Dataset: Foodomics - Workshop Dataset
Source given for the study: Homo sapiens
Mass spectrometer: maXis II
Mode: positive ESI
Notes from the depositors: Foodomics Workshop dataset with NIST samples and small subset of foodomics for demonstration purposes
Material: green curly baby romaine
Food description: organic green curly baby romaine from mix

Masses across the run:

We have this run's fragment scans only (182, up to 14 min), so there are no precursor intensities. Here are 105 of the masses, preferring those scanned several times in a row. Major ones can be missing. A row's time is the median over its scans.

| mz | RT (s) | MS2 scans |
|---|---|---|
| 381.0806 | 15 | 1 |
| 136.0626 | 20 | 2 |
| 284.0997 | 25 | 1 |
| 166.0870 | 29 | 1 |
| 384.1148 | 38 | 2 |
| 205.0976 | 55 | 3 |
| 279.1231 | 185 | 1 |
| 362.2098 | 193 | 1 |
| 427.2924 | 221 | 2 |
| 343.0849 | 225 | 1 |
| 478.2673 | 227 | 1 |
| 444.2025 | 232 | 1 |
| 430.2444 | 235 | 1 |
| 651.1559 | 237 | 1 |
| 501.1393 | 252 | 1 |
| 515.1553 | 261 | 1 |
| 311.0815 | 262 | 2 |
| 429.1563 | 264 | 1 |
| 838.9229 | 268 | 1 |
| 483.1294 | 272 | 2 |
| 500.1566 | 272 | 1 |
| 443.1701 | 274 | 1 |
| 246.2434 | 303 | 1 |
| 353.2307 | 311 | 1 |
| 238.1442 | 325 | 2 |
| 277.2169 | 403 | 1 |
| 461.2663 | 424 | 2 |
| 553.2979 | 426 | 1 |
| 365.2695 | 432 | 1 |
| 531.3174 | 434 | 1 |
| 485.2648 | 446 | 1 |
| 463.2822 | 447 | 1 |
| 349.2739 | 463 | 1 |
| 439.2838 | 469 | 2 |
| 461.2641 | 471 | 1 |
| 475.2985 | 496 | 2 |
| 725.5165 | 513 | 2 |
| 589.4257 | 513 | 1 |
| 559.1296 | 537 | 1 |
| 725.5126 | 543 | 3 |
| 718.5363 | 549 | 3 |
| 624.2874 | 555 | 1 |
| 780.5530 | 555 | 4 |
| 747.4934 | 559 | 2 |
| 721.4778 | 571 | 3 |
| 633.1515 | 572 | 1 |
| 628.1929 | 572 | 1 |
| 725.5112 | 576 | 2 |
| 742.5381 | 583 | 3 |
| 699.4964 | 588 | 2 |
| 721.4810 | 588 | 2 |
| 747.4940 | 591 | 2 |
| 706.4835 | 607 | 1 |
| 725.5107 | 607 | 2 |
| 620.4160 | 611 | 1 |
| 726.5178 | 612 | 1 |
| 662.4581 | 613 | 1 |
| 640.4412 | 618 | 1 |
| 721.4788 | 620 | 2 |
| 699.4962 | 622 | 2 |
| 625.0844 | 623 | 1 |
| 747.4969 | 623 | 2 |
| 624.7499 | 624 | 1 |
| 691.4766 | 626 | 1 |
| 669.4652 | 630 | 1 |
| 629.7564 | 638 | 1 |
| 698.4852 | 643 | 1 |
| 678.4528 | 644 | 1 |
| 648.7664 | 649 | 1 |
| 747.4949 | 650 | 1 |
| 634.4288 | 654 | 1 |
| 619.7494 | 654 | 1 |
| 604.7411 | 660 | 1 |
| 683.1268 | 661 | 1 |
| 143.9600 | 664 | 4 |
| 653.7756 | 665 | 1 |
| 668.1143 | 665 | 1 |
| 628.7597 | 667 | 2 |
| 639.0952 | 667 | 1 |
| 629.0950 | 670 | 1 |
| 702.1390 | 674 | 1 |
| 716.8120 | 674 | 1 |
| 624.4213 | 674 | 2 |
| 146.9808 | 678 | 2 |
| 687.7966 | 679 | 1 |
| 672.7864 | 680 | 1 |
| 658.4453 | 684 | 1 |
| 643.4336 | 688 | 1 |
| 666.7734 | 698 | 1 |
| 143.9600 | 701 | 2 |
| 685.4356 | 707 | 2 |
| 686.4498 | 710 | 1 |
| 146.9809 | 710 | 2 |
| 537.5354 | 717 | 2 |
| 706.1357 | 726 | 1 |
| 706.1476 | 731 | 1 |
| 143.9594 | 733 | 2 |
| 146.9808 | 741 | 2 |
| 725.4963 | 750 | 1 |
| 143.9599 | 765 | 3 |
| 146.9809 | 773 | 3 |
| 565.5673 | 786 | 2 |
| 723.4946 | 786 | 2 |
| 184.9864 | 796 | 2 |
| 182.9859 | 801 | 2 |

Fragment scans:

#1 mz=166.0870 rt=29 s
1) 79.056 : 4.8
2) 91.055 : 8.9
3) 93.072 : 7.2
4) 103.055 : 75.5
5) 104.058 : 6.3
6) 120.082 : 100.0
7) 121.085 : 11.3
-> C9H11NO2, seen as [M+H]+. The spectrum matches Phenylalanine, NC(Cc1ccccc1)C(=O)O (MSI level 2). Belongs to Organic acids and derivatives > Carboxylic acids and derivatives.
Peaks: 91.055 C7H7+ benzyl/tropylium; 103.055 C8H7+; 120.082 C8H10N+ phenylalanine immonium

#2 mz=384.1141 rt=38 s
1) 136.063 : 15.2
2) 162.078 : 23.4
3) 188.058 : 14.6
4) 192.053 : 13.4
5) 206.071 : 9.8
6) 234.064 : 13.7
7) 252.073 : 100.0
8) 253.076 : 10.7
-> [M+H]+ of S-N6-succinyladenosine (C14H17N5O8); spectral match. O=C(O)CC(Nc1ncnc2c1ncn2C1OC(CO)C(O)C1O)C(=O)O. Class: Purine nucleosides.
Peaks: 136.063 C5H6N5+ protonated adenine; 162.078 C7H8N5+; 188.058 C10H8N2O2+•; 206.071 C13H8N3+; 252.073 C9H10N5O4+ (*n1cnc2c(NC(CC(=O)O)C(=O)O)ncnc21)

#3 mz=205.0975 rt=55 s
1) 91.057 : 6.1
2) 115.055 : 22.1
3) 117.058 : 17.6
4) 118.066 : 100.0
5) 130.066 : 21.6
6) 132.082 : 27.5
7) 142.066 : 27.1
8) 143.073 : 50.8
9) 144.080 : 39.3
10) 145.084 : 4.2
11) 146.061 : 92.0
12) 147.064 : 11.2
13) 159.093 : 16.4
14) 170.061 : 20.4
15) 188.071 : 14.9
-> Neutral formula C11H12N2O2 ([M+H]+); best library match Tryptophan, SMILES NC(Cc1c[nH]c2ccccc12)C(=O)O. Class: Indoles and derivatives.
Peaks: 115.055 C9H7+; 117.058 C8H7N+•; 118.066 C8H8N+ (*c1c[nH]c2ccccc12); 130.066 C9H8N+ indolylmethyl (quinolinium); 132.082 C9H10N+ (*Cc1c[nH]c2ccccc12); 142.066 C10H8N+; 143.073 C10H9N+•; 146.061 C9H8NO+; 159.093 C10H11N2+ tryptophan immonium; 170.061 C11H8NO+; 188.071 C11H10NO2+

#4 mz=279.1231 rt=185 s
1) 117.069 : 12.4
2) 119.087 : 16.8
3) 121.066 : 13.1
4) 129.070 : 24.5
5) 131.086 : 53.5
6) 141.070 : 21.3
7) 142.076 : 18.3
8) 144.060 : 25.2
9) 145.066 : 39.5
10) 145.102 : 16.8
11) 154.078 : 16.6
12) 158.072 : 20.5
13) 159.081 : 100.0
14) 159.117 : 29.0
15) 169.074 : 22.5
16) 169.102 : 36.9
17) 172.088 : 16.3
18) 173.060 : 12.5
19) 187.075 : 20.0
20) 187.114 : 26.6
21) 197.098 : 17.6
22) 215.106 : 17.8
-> C15H18O5, seen as [M+H]+. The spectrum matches 11-B,13-Dihydro-lactucin, CC1=C2C(=O)C=C(CO)C2C2OC(=O)C(C)C2C(O)C1 (MSI level 2). Class: Lactones.
Peaks: 117.069 C9H9+; 119.087 C9H11+; 129.070 C10H9+; 131.086 C10H11+; 141.070 C11H9+; 145.066 C10H9O+; 145.102 C11H13+; 154.078 C12H10+•; 158.072 C11H10O+•; 159.081 C11H11O+; 159.117 C12H15+; 169.102 C13H13+; 172.088 C12H12O+•; 173.060 C11H9O2+; 187.075 C12H11O2+; 197.098 C14H13O+; 215.106 C14H15O2+

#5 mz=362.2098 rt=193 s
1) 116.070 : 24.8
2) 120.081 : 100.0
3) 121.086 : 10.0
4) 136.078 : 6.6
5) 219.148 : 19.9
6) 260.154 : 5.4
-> Tentatively Phe-Val-Pro, CC(C)C(NC(=O)C(N)Cc1ccccc1)C(=O)N1CCCC1C(=O)O or a related isomer (C19H27N3O4, [M+H]+). Likely class: Carboxylic acids and derivatives.
Possible structures for C19H27N3O4 [M+H]+ (probability): Phe-Val-Pro, CC(C)C(NC(=O)C(N)Cc1ccccc1)C(=O)N1CCCC1C(=O)O: 0.09; Val-Phe-Pro, CC(C)C(N)C(=O)NC(Cc1ccccc1)C(=O)N1CCCC1C(=O)O: 0.07; none of these: 0.84
Peaks: 116.070 C5H10NO2+; 120.081 C8H10N+

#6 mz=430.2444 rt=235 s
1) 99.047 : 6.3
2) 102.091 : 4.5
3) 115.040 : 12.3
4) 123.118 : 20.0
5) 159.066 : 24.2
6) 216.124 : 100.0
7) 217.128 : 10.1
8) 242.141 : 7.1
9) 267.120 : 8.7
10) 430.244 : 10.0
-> Likely COC(=O)CCC(=O)OCCN1C(C)(C)CC(OC(=O)CCC(=O)OC)CC1(C)C (C21H35NO8, [M+H]+). Likely class: Carboxylic acids and derivatives.
Possible structures for C21H35NO8 [M+H]+ (probability): COC(=O)CCC(=O)OCCN1C(C)(C)CC(OC(=O)CCC(=O)OC)CC1(C)C: 0.78; none of these: 0.22
Peaks: 102.091 C5H12NO+; 115.040 C5H7O3+ (*C(=O)CCC(=O)OC); 159.066 C7H11O4+ (*CCOC(=O)CCC(=O)OC); 216.124 C10H18NO4+; 242.141 C12H20NO4+; 430.244 C21H36NO8+ precursor

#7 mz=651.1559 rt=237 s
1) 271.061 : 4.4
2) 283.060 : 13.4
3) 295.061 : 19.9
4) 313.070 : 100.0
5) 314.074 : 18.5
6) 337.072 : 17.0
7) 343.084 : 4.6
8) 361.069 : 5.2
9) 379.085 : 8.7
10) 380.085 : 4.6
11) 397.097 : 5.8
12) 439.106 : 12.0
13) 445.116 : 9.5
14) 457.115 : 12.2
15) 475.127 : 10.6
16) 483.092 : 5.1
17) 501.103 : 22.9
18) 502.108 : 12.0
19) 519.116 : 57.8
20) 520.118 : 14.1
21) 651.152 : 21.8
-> Likely Vitexin 6''-O-malonyl 2''-O-xyloside, O=C(O)CC(=O)OCC1OC(c2c(O)cc(O)c3c(=O)cc(-c4ccc(O)cc4)oc23)C(OC2OCC(O)C(O)C2O)C(O)C1O or a close isomer (C29H30O17, [M+H]+).
Peaks: 271.061 C15H11O5+; 283.060 C16H11O5+; 295.061 C17H11O5+; 313.070 C17H13O6+; 337.072 C19H13O6+; 397.097 C14H21O13+; 439.106 C23H19O9+; 445.116 C22H21O10+; 457.115 C23H21O10+; 475.127 C23H23O11+; 483.092 C24H19O11+; 501.103 C24H21O12+; 519.116 C24H23O13+; 651.152 C29H31O17+ precursor

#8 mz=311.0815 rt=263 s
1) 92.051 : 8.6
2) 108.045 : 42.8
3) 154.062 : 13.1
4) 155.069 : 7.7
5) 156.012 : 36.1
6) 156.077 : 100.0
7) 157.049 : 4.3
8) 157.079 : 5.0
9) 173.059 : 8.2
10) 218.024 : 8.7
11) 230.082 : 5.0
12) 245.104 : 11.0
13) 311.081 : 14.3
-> Likely Sulfadimethoxine, COc1cc(NS(=O)(=O)c2ccc(N)cc2)nc(OC)n1 (C12H14N4O4S, [M+H]+). Likely class: Benzene and substituted derivatives.
Possible structures for C12H14N4O4S [M+H]+ (probability): Sulfadimethoxine, COc1cc(NS(=O)(=O)c2ccc(N)cc2)nc(OC)n1: 0.79; sulphamoprine, COc1cc(OC)nc(NS(=O)(=O)c2ccc(N)cc2)n1: 0.09; Sulfadoxine, COc1ncnc(NS(=O)(=O)c2ccc(N)cc2)c1OC: 0.05; none of these: 0.07
Peaks: 108.045 C6H6NO+; 154.062 C6H8N3O2+ (*Nc1cc(OC)nc(OC)n1); 156.012 C6H6NO2S+ (*S(=O)(=O)c1ccc(N)cc1); 156.077 C6H10N3O2+ (*Nc1cc(OC)nc(OC)n1); 218.024 C6H8N3O4S+ (*S(=O)(=O)Nc1cc(OC)nc(OC)n1); 245.104 C12H13N4O2+; 311.081 C12H15N4O4S+ precursor

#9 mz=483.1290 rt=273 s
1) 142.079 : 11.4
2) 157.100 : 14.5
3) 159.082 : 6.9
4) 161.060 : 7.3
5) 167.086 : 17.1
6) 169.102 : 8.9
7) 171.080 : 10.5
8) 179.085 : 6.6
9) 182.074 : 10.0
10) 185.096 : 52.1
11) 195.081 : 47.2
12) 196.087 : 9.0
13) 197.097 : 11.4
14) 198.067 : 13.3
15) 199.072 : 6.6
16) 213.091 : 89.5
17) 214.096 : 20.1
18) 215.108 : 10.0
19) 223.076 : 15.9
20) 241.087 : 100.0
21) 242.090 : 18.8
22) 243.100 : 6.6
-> Likely lactucopicrin, C=C1C(=O)OC2C3C(COC(=O)C(=O)O)=CC(=O)C3=C(C)CC(OC(=O)Cc3ccc(O)cc3)C12 or a close isomer (C25H22O10, [M+H]+).
Possible structures for C25H22O10 [M+H]+ (probability): lactucopicrin, C=C1C(=O)OC2C3C(COC(=O)C(=O)O)=CC(=O)C3=C(C)CC(OC(=O)Cc3ccc(O)cc3)C12: 0.48; none of these: 0.52
Peaks: 159.082 C11H11O+; 161.060 C10H9O2+; 167.086 C13H11+; 169.102 C13H13+; 179.085 C14H11+; 182.074 C13H10O+•; 185.096 C13H13O+; 195.081 C14H11O+; 197.097 C14H13O+; 198.067 C13H10O2+•; 213.091 C14H13O2+; 215.108 C14H15O2+; 223.076 C15H11O2+; 241.087 C15H13O3+

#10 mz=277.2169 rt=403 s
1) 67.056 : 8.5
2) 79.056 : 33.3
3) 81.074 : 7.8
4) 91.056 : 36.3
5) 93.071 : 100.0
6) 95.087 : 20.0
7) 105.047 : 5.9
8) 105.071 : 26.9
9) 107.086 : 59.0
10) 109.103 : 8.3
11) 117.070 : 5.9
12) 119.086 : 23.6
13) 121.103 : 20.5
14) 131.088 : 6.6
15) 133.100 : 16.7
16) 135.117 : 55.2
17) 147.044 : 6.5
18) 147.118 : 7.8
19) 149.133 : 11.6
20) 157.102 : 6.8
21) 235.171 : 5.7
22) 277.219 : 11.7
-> Tentatively the lipid FA 18:3;O (C18H30O3, [M+H-H2O]+).
Peaks: 93.071 C7H9+; 105.071 C8H9+; 107.086 C8H11+; 117.070 C9H9+; 119.086 C9H11+; 135.117 C10H15+; 147.118 C11H15+; 149.133 C11H17+; 277.219 C18H29O2+ precursor

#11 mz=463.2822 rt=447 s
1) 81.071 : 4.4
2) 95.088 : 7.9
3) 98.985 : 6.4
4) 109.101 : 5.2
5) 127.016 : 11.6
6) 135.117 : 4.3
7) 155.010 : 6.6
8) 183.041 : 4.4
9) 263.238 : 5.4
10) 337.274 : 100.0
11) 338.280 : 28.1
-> Tentatively CCCCCC=CCC=CCCCCCCCC(=O)OCC(O)COP(=O)(O)OCC or a related isomer (C23H43O7P, [M+H]+). Likely class: Glycerophospholipids.
Possible structures for C23H43O7P [M+H]+ (probability): CCCCCC=CCC=CCCCCCCCC(=O)OCC(O)COP(=O)(O)OCC: 0.41; CCCCCC=CCC=CCCCCCCCC(=O)OC(CO)COP(=O)(O)OCC (in silico): 0.05; none of these: 0.54
Peaks: 81.071 C6H9+; 98.985 H4O4P+; 109.101 C8H13+; 127.016 C2H8O4P+; 135.117 C10H15+; 155.010 C3H8O5P+; 263.238 C18H31O+; 337.274 C21H37O3+

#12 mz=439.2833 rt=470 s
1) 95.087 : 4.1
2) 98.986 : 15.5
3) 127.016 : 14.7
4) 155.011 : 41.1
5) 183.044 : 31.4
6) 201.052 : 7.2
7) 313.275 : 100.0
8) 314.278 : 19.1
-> Tentatively CCCCCCCCCCCCCCCC(=O)OCC(O)COP(=O)(O)OCC or a related isomer (C21H43O7P, [M+H]+). Likely class: Glycerophospholipids.
Peaks: 127.016 C2H8O4P+; 155.011 C3H8O5P+; 201.052 C5H14O6P+; 313.275 C19H37O3+

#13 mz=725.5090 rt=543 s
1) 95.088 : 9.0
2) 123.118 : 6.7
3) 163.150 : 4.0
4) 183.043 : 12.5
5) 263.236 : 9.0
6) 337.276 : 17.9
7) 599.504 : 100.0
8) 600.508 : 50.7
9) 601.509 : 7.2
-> Likely formula C41H73O8P ([M+H]+, ion C41H74O8P+).
Peaks: 123.118 C9H15+; 183.043 C5H12O5P+; 263.236 C18H31O+; 337.276 C21H37O3+; 599.504 C39H67O4+

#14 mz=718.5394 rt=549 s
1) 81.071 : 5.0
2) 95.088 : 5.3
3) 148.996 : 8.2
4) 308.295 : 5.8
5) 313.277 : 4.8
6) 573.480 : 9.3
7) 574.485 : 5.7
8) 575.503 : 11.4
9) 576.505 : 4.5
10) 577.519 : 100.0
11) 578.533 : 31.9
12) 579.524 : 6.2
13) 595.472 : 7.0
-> PE 34:1, C39H76NO8P, [M+H]+; phosphatidylethanolamine by its class-specific fragments.
Peaks: 81.071 C6H9+; 308.295 C20H38NO+; 574.485 C36H64NO4+; 575.503 C37H67O4+; 577.519 C37H69O4+; 595.472 C32H68O7P+

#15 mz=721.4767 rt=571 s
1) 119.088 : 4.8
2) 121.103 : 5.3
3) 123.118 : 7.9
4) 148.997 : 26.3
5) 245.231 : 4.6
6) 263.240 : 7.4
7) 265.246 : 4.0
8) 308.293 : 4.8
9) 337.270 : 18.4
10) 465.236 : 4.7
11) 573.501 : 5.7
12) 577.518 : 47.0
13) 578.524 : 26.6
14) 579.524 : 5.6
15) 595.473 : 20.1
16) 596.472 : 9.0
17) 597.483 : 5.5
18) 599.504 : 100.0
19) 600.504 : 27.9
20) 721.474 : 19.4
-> Likely formula C39H71O8P ([M+Na]+, ion C39H71NaO8P+).
Peaks: 123.118 C9H15+; 148.997 C2H7NaO4P+; 599.504 C37H68NaO4+; 721.474 C39H71NaO8P+ precursor

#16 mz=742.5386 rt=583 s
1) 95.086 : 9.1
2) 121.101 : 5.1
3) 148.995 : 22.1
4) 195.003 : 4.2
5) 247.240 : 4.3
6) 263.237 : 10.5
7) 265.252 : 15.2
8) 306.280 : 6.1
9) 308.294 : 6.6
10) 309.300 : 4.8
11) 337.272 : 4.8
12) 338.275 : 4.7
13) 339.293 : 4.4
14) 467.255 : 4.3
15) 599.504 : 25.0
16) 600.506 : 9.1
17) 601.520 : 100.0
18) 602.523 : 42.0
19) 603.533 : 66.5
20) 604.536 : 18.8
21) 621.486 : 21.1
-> Lipid: PE 36:3 (C41H76NO8P, [M+H]+).
Peaks: 95.086 C7H11+; 121.101 C9H13+; 263.237 C18H31O+; 265.252 C18H33O+; 306.280 C20H36NO+; 308.294 C20H38NO+; 599.504 C39H67O4+; 601.520 C39H69O4+; 603.533 C39H71O4+; 621.486 C34H70O7P+

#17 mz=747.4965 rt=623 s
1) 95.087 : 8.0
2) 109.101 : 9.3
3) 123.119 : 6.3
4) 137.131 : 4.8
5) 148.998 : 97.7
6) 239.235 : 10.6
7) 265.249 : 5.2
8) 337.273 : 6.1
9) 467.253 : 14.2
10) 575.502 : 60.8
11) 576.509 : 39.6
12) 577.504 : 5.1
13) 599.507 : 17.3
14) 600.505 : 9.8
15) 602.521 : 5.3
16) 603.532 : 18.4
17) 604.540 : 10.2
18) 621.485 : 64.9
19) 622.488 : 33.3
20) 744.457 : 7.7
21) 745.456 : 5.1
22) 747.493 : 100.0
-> Tentatively CCCCCC=CCC=CCCCCCCCC(=O)OCC(COP(=O)(O)OCC)OC(=O)CCCCCCCC=CCC=CCCCCC or a related isomer (C41H73O8P, [M+Na]+).
Peaks: 95.087 C7H11+; 109.101 C8H13+; 148.998 C2H7NaO4P+; 467.253 C23H41NaO6P+; 599.507 C39H67O4+; 747.493 C41H73NaO8P+ precursor

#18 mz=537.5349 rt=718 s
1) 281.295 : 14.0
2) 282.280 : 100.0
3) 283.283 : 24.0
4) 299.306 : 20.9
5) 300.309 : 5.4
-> Tentatively N-[2-(hexadecanoylamino)ethyl]hexadecanamide, CCCCCCCCCCCCCCCC(=O)NCCNC(=O)CCCCCCCCCCCCCCC or a related isomer (C34H68N2O2, [M+H]+). Likely class: Fatty Acyls.
Peaks: 281.295 C18H37N2+; 282.280 C18H36NO+; 299.306 C18H39N2O+

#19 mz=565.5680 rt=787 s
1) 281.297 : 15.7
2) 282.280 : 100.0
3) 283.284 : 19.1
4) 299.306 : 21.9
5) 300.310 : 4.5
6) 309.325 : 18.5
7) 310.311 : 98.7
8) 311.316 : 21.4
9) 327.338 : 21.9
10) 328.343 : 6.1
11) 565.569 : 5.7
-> Tentatively N-[2-(hexadecanoylamino)ethyl]octadecanamide, CCCCCCCCCCCCCCCCCC(=O)NCCNC(=O)CCCCCCCCCCCCCCC or a related isomer (C36H72N2O2, [M+H]+). Likely class: Fatty Acyls.
Possible structures for C36H72N2O2 [M+H]+ (probability): N-[2-(hexadecanoylamino)ethyl]octadecanamide, CCCCCCCCCCCCCCCCCC(=O)NCCNC(=O)CCCCCCCCCCCCCCC: 0.43; none of these: 0.57
Peaks: 281.297 C18H37N2+; 282.280 C18H36NO+; 299.306 C18H39N2O+; 310.311 C20H40NO+; 327.338 C20H43N2O+; 565.569 C36H73N2O2+ precursor

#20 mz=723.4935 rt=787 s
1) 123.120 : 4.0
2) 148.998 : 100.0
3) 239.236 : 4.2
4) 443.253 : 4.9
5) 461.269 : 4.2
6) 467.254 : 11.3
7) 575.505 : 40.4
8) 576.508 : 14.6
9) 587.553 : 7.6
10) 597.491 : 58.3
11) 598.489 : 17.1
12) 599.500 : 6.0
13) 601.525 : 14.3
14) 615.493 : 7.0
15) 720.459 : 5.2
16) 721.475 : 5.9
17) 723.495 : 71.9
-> Tentatively CCCCCC=CCC=CCCCCCCCC(=O)OCC(COP(=O)(O)OCC)OC(=O)CCCCCCCCCCCCCCC or a related isomer (C39H73O8P, [M+Na]+). Likely class: Glycerophospholipids.
Peaks: 148.998 C2H7NaO4P+; 239.236 C16H31O+; 443.253 C21H41NaO6P+; 461.269 C23H42O7P+; 467.254 C23H41NaO6P+; 599.500 C37H68NaO4+; 723.495 C39H73NaO8P+ precursor

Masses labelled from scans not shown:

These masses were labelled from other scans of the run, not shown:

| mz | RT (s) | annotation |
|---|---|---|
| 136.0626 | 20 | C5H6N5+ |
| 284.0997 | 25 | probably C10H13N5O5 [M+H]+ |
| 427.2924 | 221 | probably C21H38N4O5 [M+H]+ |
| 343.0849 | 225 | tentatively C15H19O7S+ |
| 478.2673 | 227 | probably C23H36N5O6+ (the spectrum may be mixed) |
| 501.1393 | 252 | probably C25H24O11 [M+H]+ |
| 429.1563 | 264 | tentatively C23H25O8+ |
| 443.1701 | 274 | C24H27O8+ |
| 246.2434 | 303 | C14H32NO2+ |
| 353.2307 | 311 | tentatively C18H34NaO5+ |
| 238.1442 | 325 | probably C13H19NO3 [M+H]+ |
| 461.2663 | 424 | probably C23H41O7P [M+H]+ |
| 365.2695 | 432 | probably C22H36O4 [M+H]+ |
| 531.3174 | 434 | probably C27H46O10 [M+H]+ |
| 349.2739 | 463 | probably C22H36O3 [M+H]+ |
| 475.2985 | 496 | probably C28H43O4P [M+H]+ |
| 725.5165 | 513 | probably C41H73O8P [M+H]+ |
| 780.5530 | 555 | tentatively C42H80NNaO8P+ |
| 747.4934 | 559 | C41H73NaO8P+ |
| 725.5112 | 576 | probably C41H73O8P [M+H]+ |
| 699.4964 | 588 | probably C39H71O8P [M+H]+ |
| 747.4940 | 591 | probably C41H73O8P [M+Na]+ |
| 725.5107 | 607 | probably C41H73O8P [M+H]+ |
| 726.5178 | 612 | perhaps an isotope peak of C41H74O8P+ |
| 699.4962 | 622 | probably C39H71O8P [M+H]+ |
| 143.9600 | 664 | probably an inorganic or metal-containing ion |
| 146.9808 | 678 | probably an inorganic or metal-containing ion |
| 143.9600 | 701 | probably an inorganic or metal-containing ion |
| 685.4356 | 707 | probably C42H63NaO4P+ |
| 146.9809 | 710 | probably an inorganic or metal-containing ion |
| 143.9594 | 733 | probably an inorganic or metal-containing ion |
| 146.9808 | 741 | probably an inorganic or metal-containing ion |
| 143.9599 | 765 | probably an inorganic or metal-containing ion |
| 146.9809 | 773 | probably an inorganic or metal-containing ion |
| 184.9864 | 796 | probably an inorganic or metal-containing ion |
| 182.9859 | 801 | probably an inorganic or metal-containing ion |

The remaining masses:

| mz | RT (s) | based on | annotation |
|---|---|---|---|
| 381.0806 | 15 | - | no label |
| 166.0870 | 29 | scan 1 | putatively Phenylalanine, C9H11NO2 [M+H]+ |
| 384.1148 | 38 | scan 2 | putatively S-N6-succinyladenosine, C14H17N5O8 [M+H]+ |
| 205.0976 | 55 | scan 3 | putatively Tryptophan, C11H12N2O2 [M+H]+ |
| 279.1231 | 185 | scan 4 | putatively 11-B,13-Dihydro-lactucin, C15H18O5 [M+H]+ |
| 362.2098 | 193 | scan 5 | tentatively Phe-Val-Pro or an isomer, C19H27N3O4 [M+H]+ |
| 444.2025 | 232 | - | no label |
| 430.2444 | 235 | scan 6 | likely COC(=O)CCC(=O)OCCN1C(C)(C)CC(OC(=O)CCC(=O)OC)CC1(C)C, C21H35NO8 [M+H]+, usually a lab contaminant |
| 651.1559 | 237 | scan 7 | likely Vitexin 6''-O-malonyl 2''-O-xyloside or an isomer, C29H30O17 [M+H]+ |
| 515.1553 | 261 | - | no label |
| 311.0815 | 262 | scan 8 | likely Sulfadimethoxine, C12H14N4O4S [M+H]+, often an added standard |
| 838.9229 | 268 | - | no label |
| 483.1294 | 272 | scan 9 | likely lactucopicrin or an isomer, C25H22O10 [M+H]+ |
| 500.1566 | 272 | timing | probably [M+NH4]+ of the molecule that gives 483.1294 (likely lactucopicrin or an isomer) |
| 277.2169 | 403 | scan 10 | tentatively FA 18:3;O, C18H30O3 [M+H-H2O]+ |
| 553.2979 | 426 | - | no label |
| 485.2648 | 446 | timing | probably [M+Na]+ of the molecule that gives 463.2822 (tentatively CCCCCC=CCC=CCCCCCCCC(=O)OCC(O)COP(=O)(O)OCC or an isomer) |
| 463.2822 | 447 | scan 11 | tentatively CCCCCC=CCC=CCCCCCCCC(=O)OCC(O)COP(=O)(O)OCC or an isomer, C23H43O7P [M+H]+ |
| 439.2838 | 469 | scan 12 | tentatively CCCCCCCCCCCCCCCC(=O)OCC(O)COP(=O)(O)OCC or an isomer, C21H43O7P [M+H]+ |
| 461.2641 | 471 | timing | probably [M+Na]+ of the molecule that gives 439.2838 (tentatively CCCCCCCCCCCCCCCC(=O)OCC(O)COP(=O)(O)OCC or an isomer) |
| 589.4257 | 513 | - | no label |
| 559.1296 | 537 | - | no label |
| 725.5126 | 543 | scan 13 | probably C41H73O8P [M+H]+ |
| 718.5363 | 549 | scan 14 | PE 34:1, C39H76NO8P [M+H]+ |
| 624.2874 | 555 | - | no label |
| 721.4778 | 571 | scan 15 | probably C39H71O8P [M+Na]+ |
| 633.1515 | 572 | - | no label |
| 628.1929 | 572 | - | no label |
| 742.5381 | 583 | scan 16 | PE 36:3, C41H76NO8P [M+H]+ |
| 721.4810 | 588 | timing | probably [M+Na]+ of the molecule that gives 699.4964 (C39H71O8P) |
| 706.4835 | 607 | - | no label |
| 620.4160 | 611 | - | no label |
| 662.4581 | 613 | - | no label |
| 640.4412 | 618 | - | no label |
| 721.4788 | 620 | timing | probably [M+Na]+ of the molecule that gives 699.4962 (C39H71O8P) |
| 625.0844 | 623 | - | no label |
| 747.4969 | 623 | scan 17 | tentatively CCCCCC=CCC=CCCCCCCCC(=O)OCC(COP(=O)(O)OCC)OC(=O)CCCCCCCC=CCC=CCCCCC or an isomer, C41H73O8P [M+Na]+ |
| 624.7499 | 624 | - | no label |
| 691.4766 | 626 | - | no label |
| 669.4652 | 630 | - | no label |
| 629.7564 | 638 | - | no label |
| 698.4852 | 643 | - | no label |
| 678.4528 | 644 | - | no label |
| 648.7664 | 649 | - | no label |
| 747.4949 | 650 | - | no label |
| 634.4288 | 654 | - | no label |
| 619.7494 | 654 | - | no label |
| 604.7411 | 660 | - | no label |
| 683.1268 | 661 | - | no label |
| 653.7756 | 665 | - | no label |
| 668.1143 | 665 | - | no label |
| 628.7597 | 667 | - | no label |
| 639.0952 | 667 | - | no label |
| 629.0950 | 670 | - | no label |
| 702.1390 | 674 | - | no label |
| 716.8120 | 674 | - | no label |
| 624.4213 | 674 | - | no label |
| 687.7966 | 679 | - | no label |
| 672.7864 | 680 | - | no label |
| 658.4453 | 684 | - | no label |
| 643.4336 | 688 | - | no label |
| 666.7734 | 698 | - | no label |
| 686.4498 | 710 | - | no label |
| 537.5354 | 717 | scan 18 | tentatively N-[2-(hexadecanoylamino)ethyl]hexadecanamide or an isomer, C34H68N2O2 [M+H]+, usually a lab contaminant |
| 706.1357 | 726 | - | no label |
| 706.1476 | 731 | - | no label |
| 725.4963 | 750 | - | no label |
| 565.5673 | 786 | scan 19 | tentatively N-[2-(hexadecanoylamino)ethyl]octadecanamide or an isomer, C36H72N2O2 [M+H]+, usually a lab contaminant |
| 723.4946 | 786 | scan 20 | tentatively CCCCCC=CCC=CCCCCCCCC(=O)OCC(COP(=O)(O)OCC)OC(=O)CCCCCCCCCCCCCCC or an isomer, C39H73O8P [M+Na]+ |

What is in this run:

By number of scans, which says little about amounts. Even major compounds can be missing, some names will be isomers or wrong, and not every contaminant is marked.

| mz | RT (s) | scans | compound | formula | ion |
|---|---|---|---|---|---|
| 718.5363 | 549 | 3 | PE 34:1 | C39H76NO8P | [M+H]+ |
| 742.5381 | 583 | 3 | PE 36:3 | C41H76NO8P | [M+H]+ |
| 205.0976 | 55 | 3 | putatively Tryptophan | C11H12N2O2 | [M+H]+ |
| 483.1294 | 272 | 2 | likely lactucopicrin or an isomer | C25H22O10 | [M+H]+ |
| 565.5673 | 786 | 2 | tentatively N-[2-(hexadecanoylamino)ethyl]octadecanamide or an isomer, usually a lab contaminant | C36H72N2O2 | [M+H]+ |
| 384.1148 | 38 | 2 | putatively S-N6-succinyladenosine | C14H17N5O8 | [M+H]+ |
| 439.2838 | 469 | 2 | tentatively CCCCCCCCCCCCCCCC(=O)OCC(O)COP(=O)(O)OCC or an isomer | C21H43O7P | [M+H]+ |
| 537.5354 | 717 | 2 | tentatively N-[2-(hexadecanoylamino)ethyl]hexadecanamide or an isomer, usually a lab contaminant | C34H68N2O2 | [M+H]+ |
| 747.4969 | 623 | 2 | tentatively CCCCCC=CCC=CCCCCCCCC(=O)OCC(COP(=O)(O)OCC)OC(=O)CCCCCCCC=CCC=CCCCCC or an isomer | C41H73O8P | [M+Na]+ |
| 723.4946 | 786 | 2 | tentatively CCCCCC=CCC=CCCCCCCCC(=O)OCC(COP(=O)(O)OCC)OC(=O)CCCCCCCCCCCCCCC or an isomer | C39H73O8P | [M+Na]+ |
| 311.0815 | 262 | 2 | likely Sulfadimethoxine, often an added standard | C12H14N4O4S | [M+H]+ |
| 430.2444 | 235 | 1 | likely COC(=O)CCC(=O)OCCN1C(C)(C)CC(OC(=O)CCC(=O)OC)CC1(C)C, usually a lab contaminant | C21H35NO8 | [M+H]+ |
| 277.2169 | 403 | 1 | tentatively FA 18:3;O | C18H30O3 | [M+H-H2O]+ |
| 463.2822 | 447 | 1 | tentatively CCCCCC=CCC=CCCCCCCCC(=O)OCC(O)COP(=O)(O)OCC or an isomer | C23H43O7P | [M+H]+ |
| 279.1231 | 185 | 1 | putatively 11-B,13-Dihydro-lactucin | C15H18O5 | [M+H]+ |
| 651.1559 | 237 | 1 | likely Vitexin 6''-O-malonyl 2''-O-xyloside or an isomer | C29H30O17 | [M+H]+ |
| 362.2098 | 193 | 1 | tentatively Phe-Val-Pro or an isomer | C19H27N3O4 | [M+H]+ |
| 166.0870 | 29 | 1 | putatively Phenylalanine | C9H11NO2 | [M+H]+ |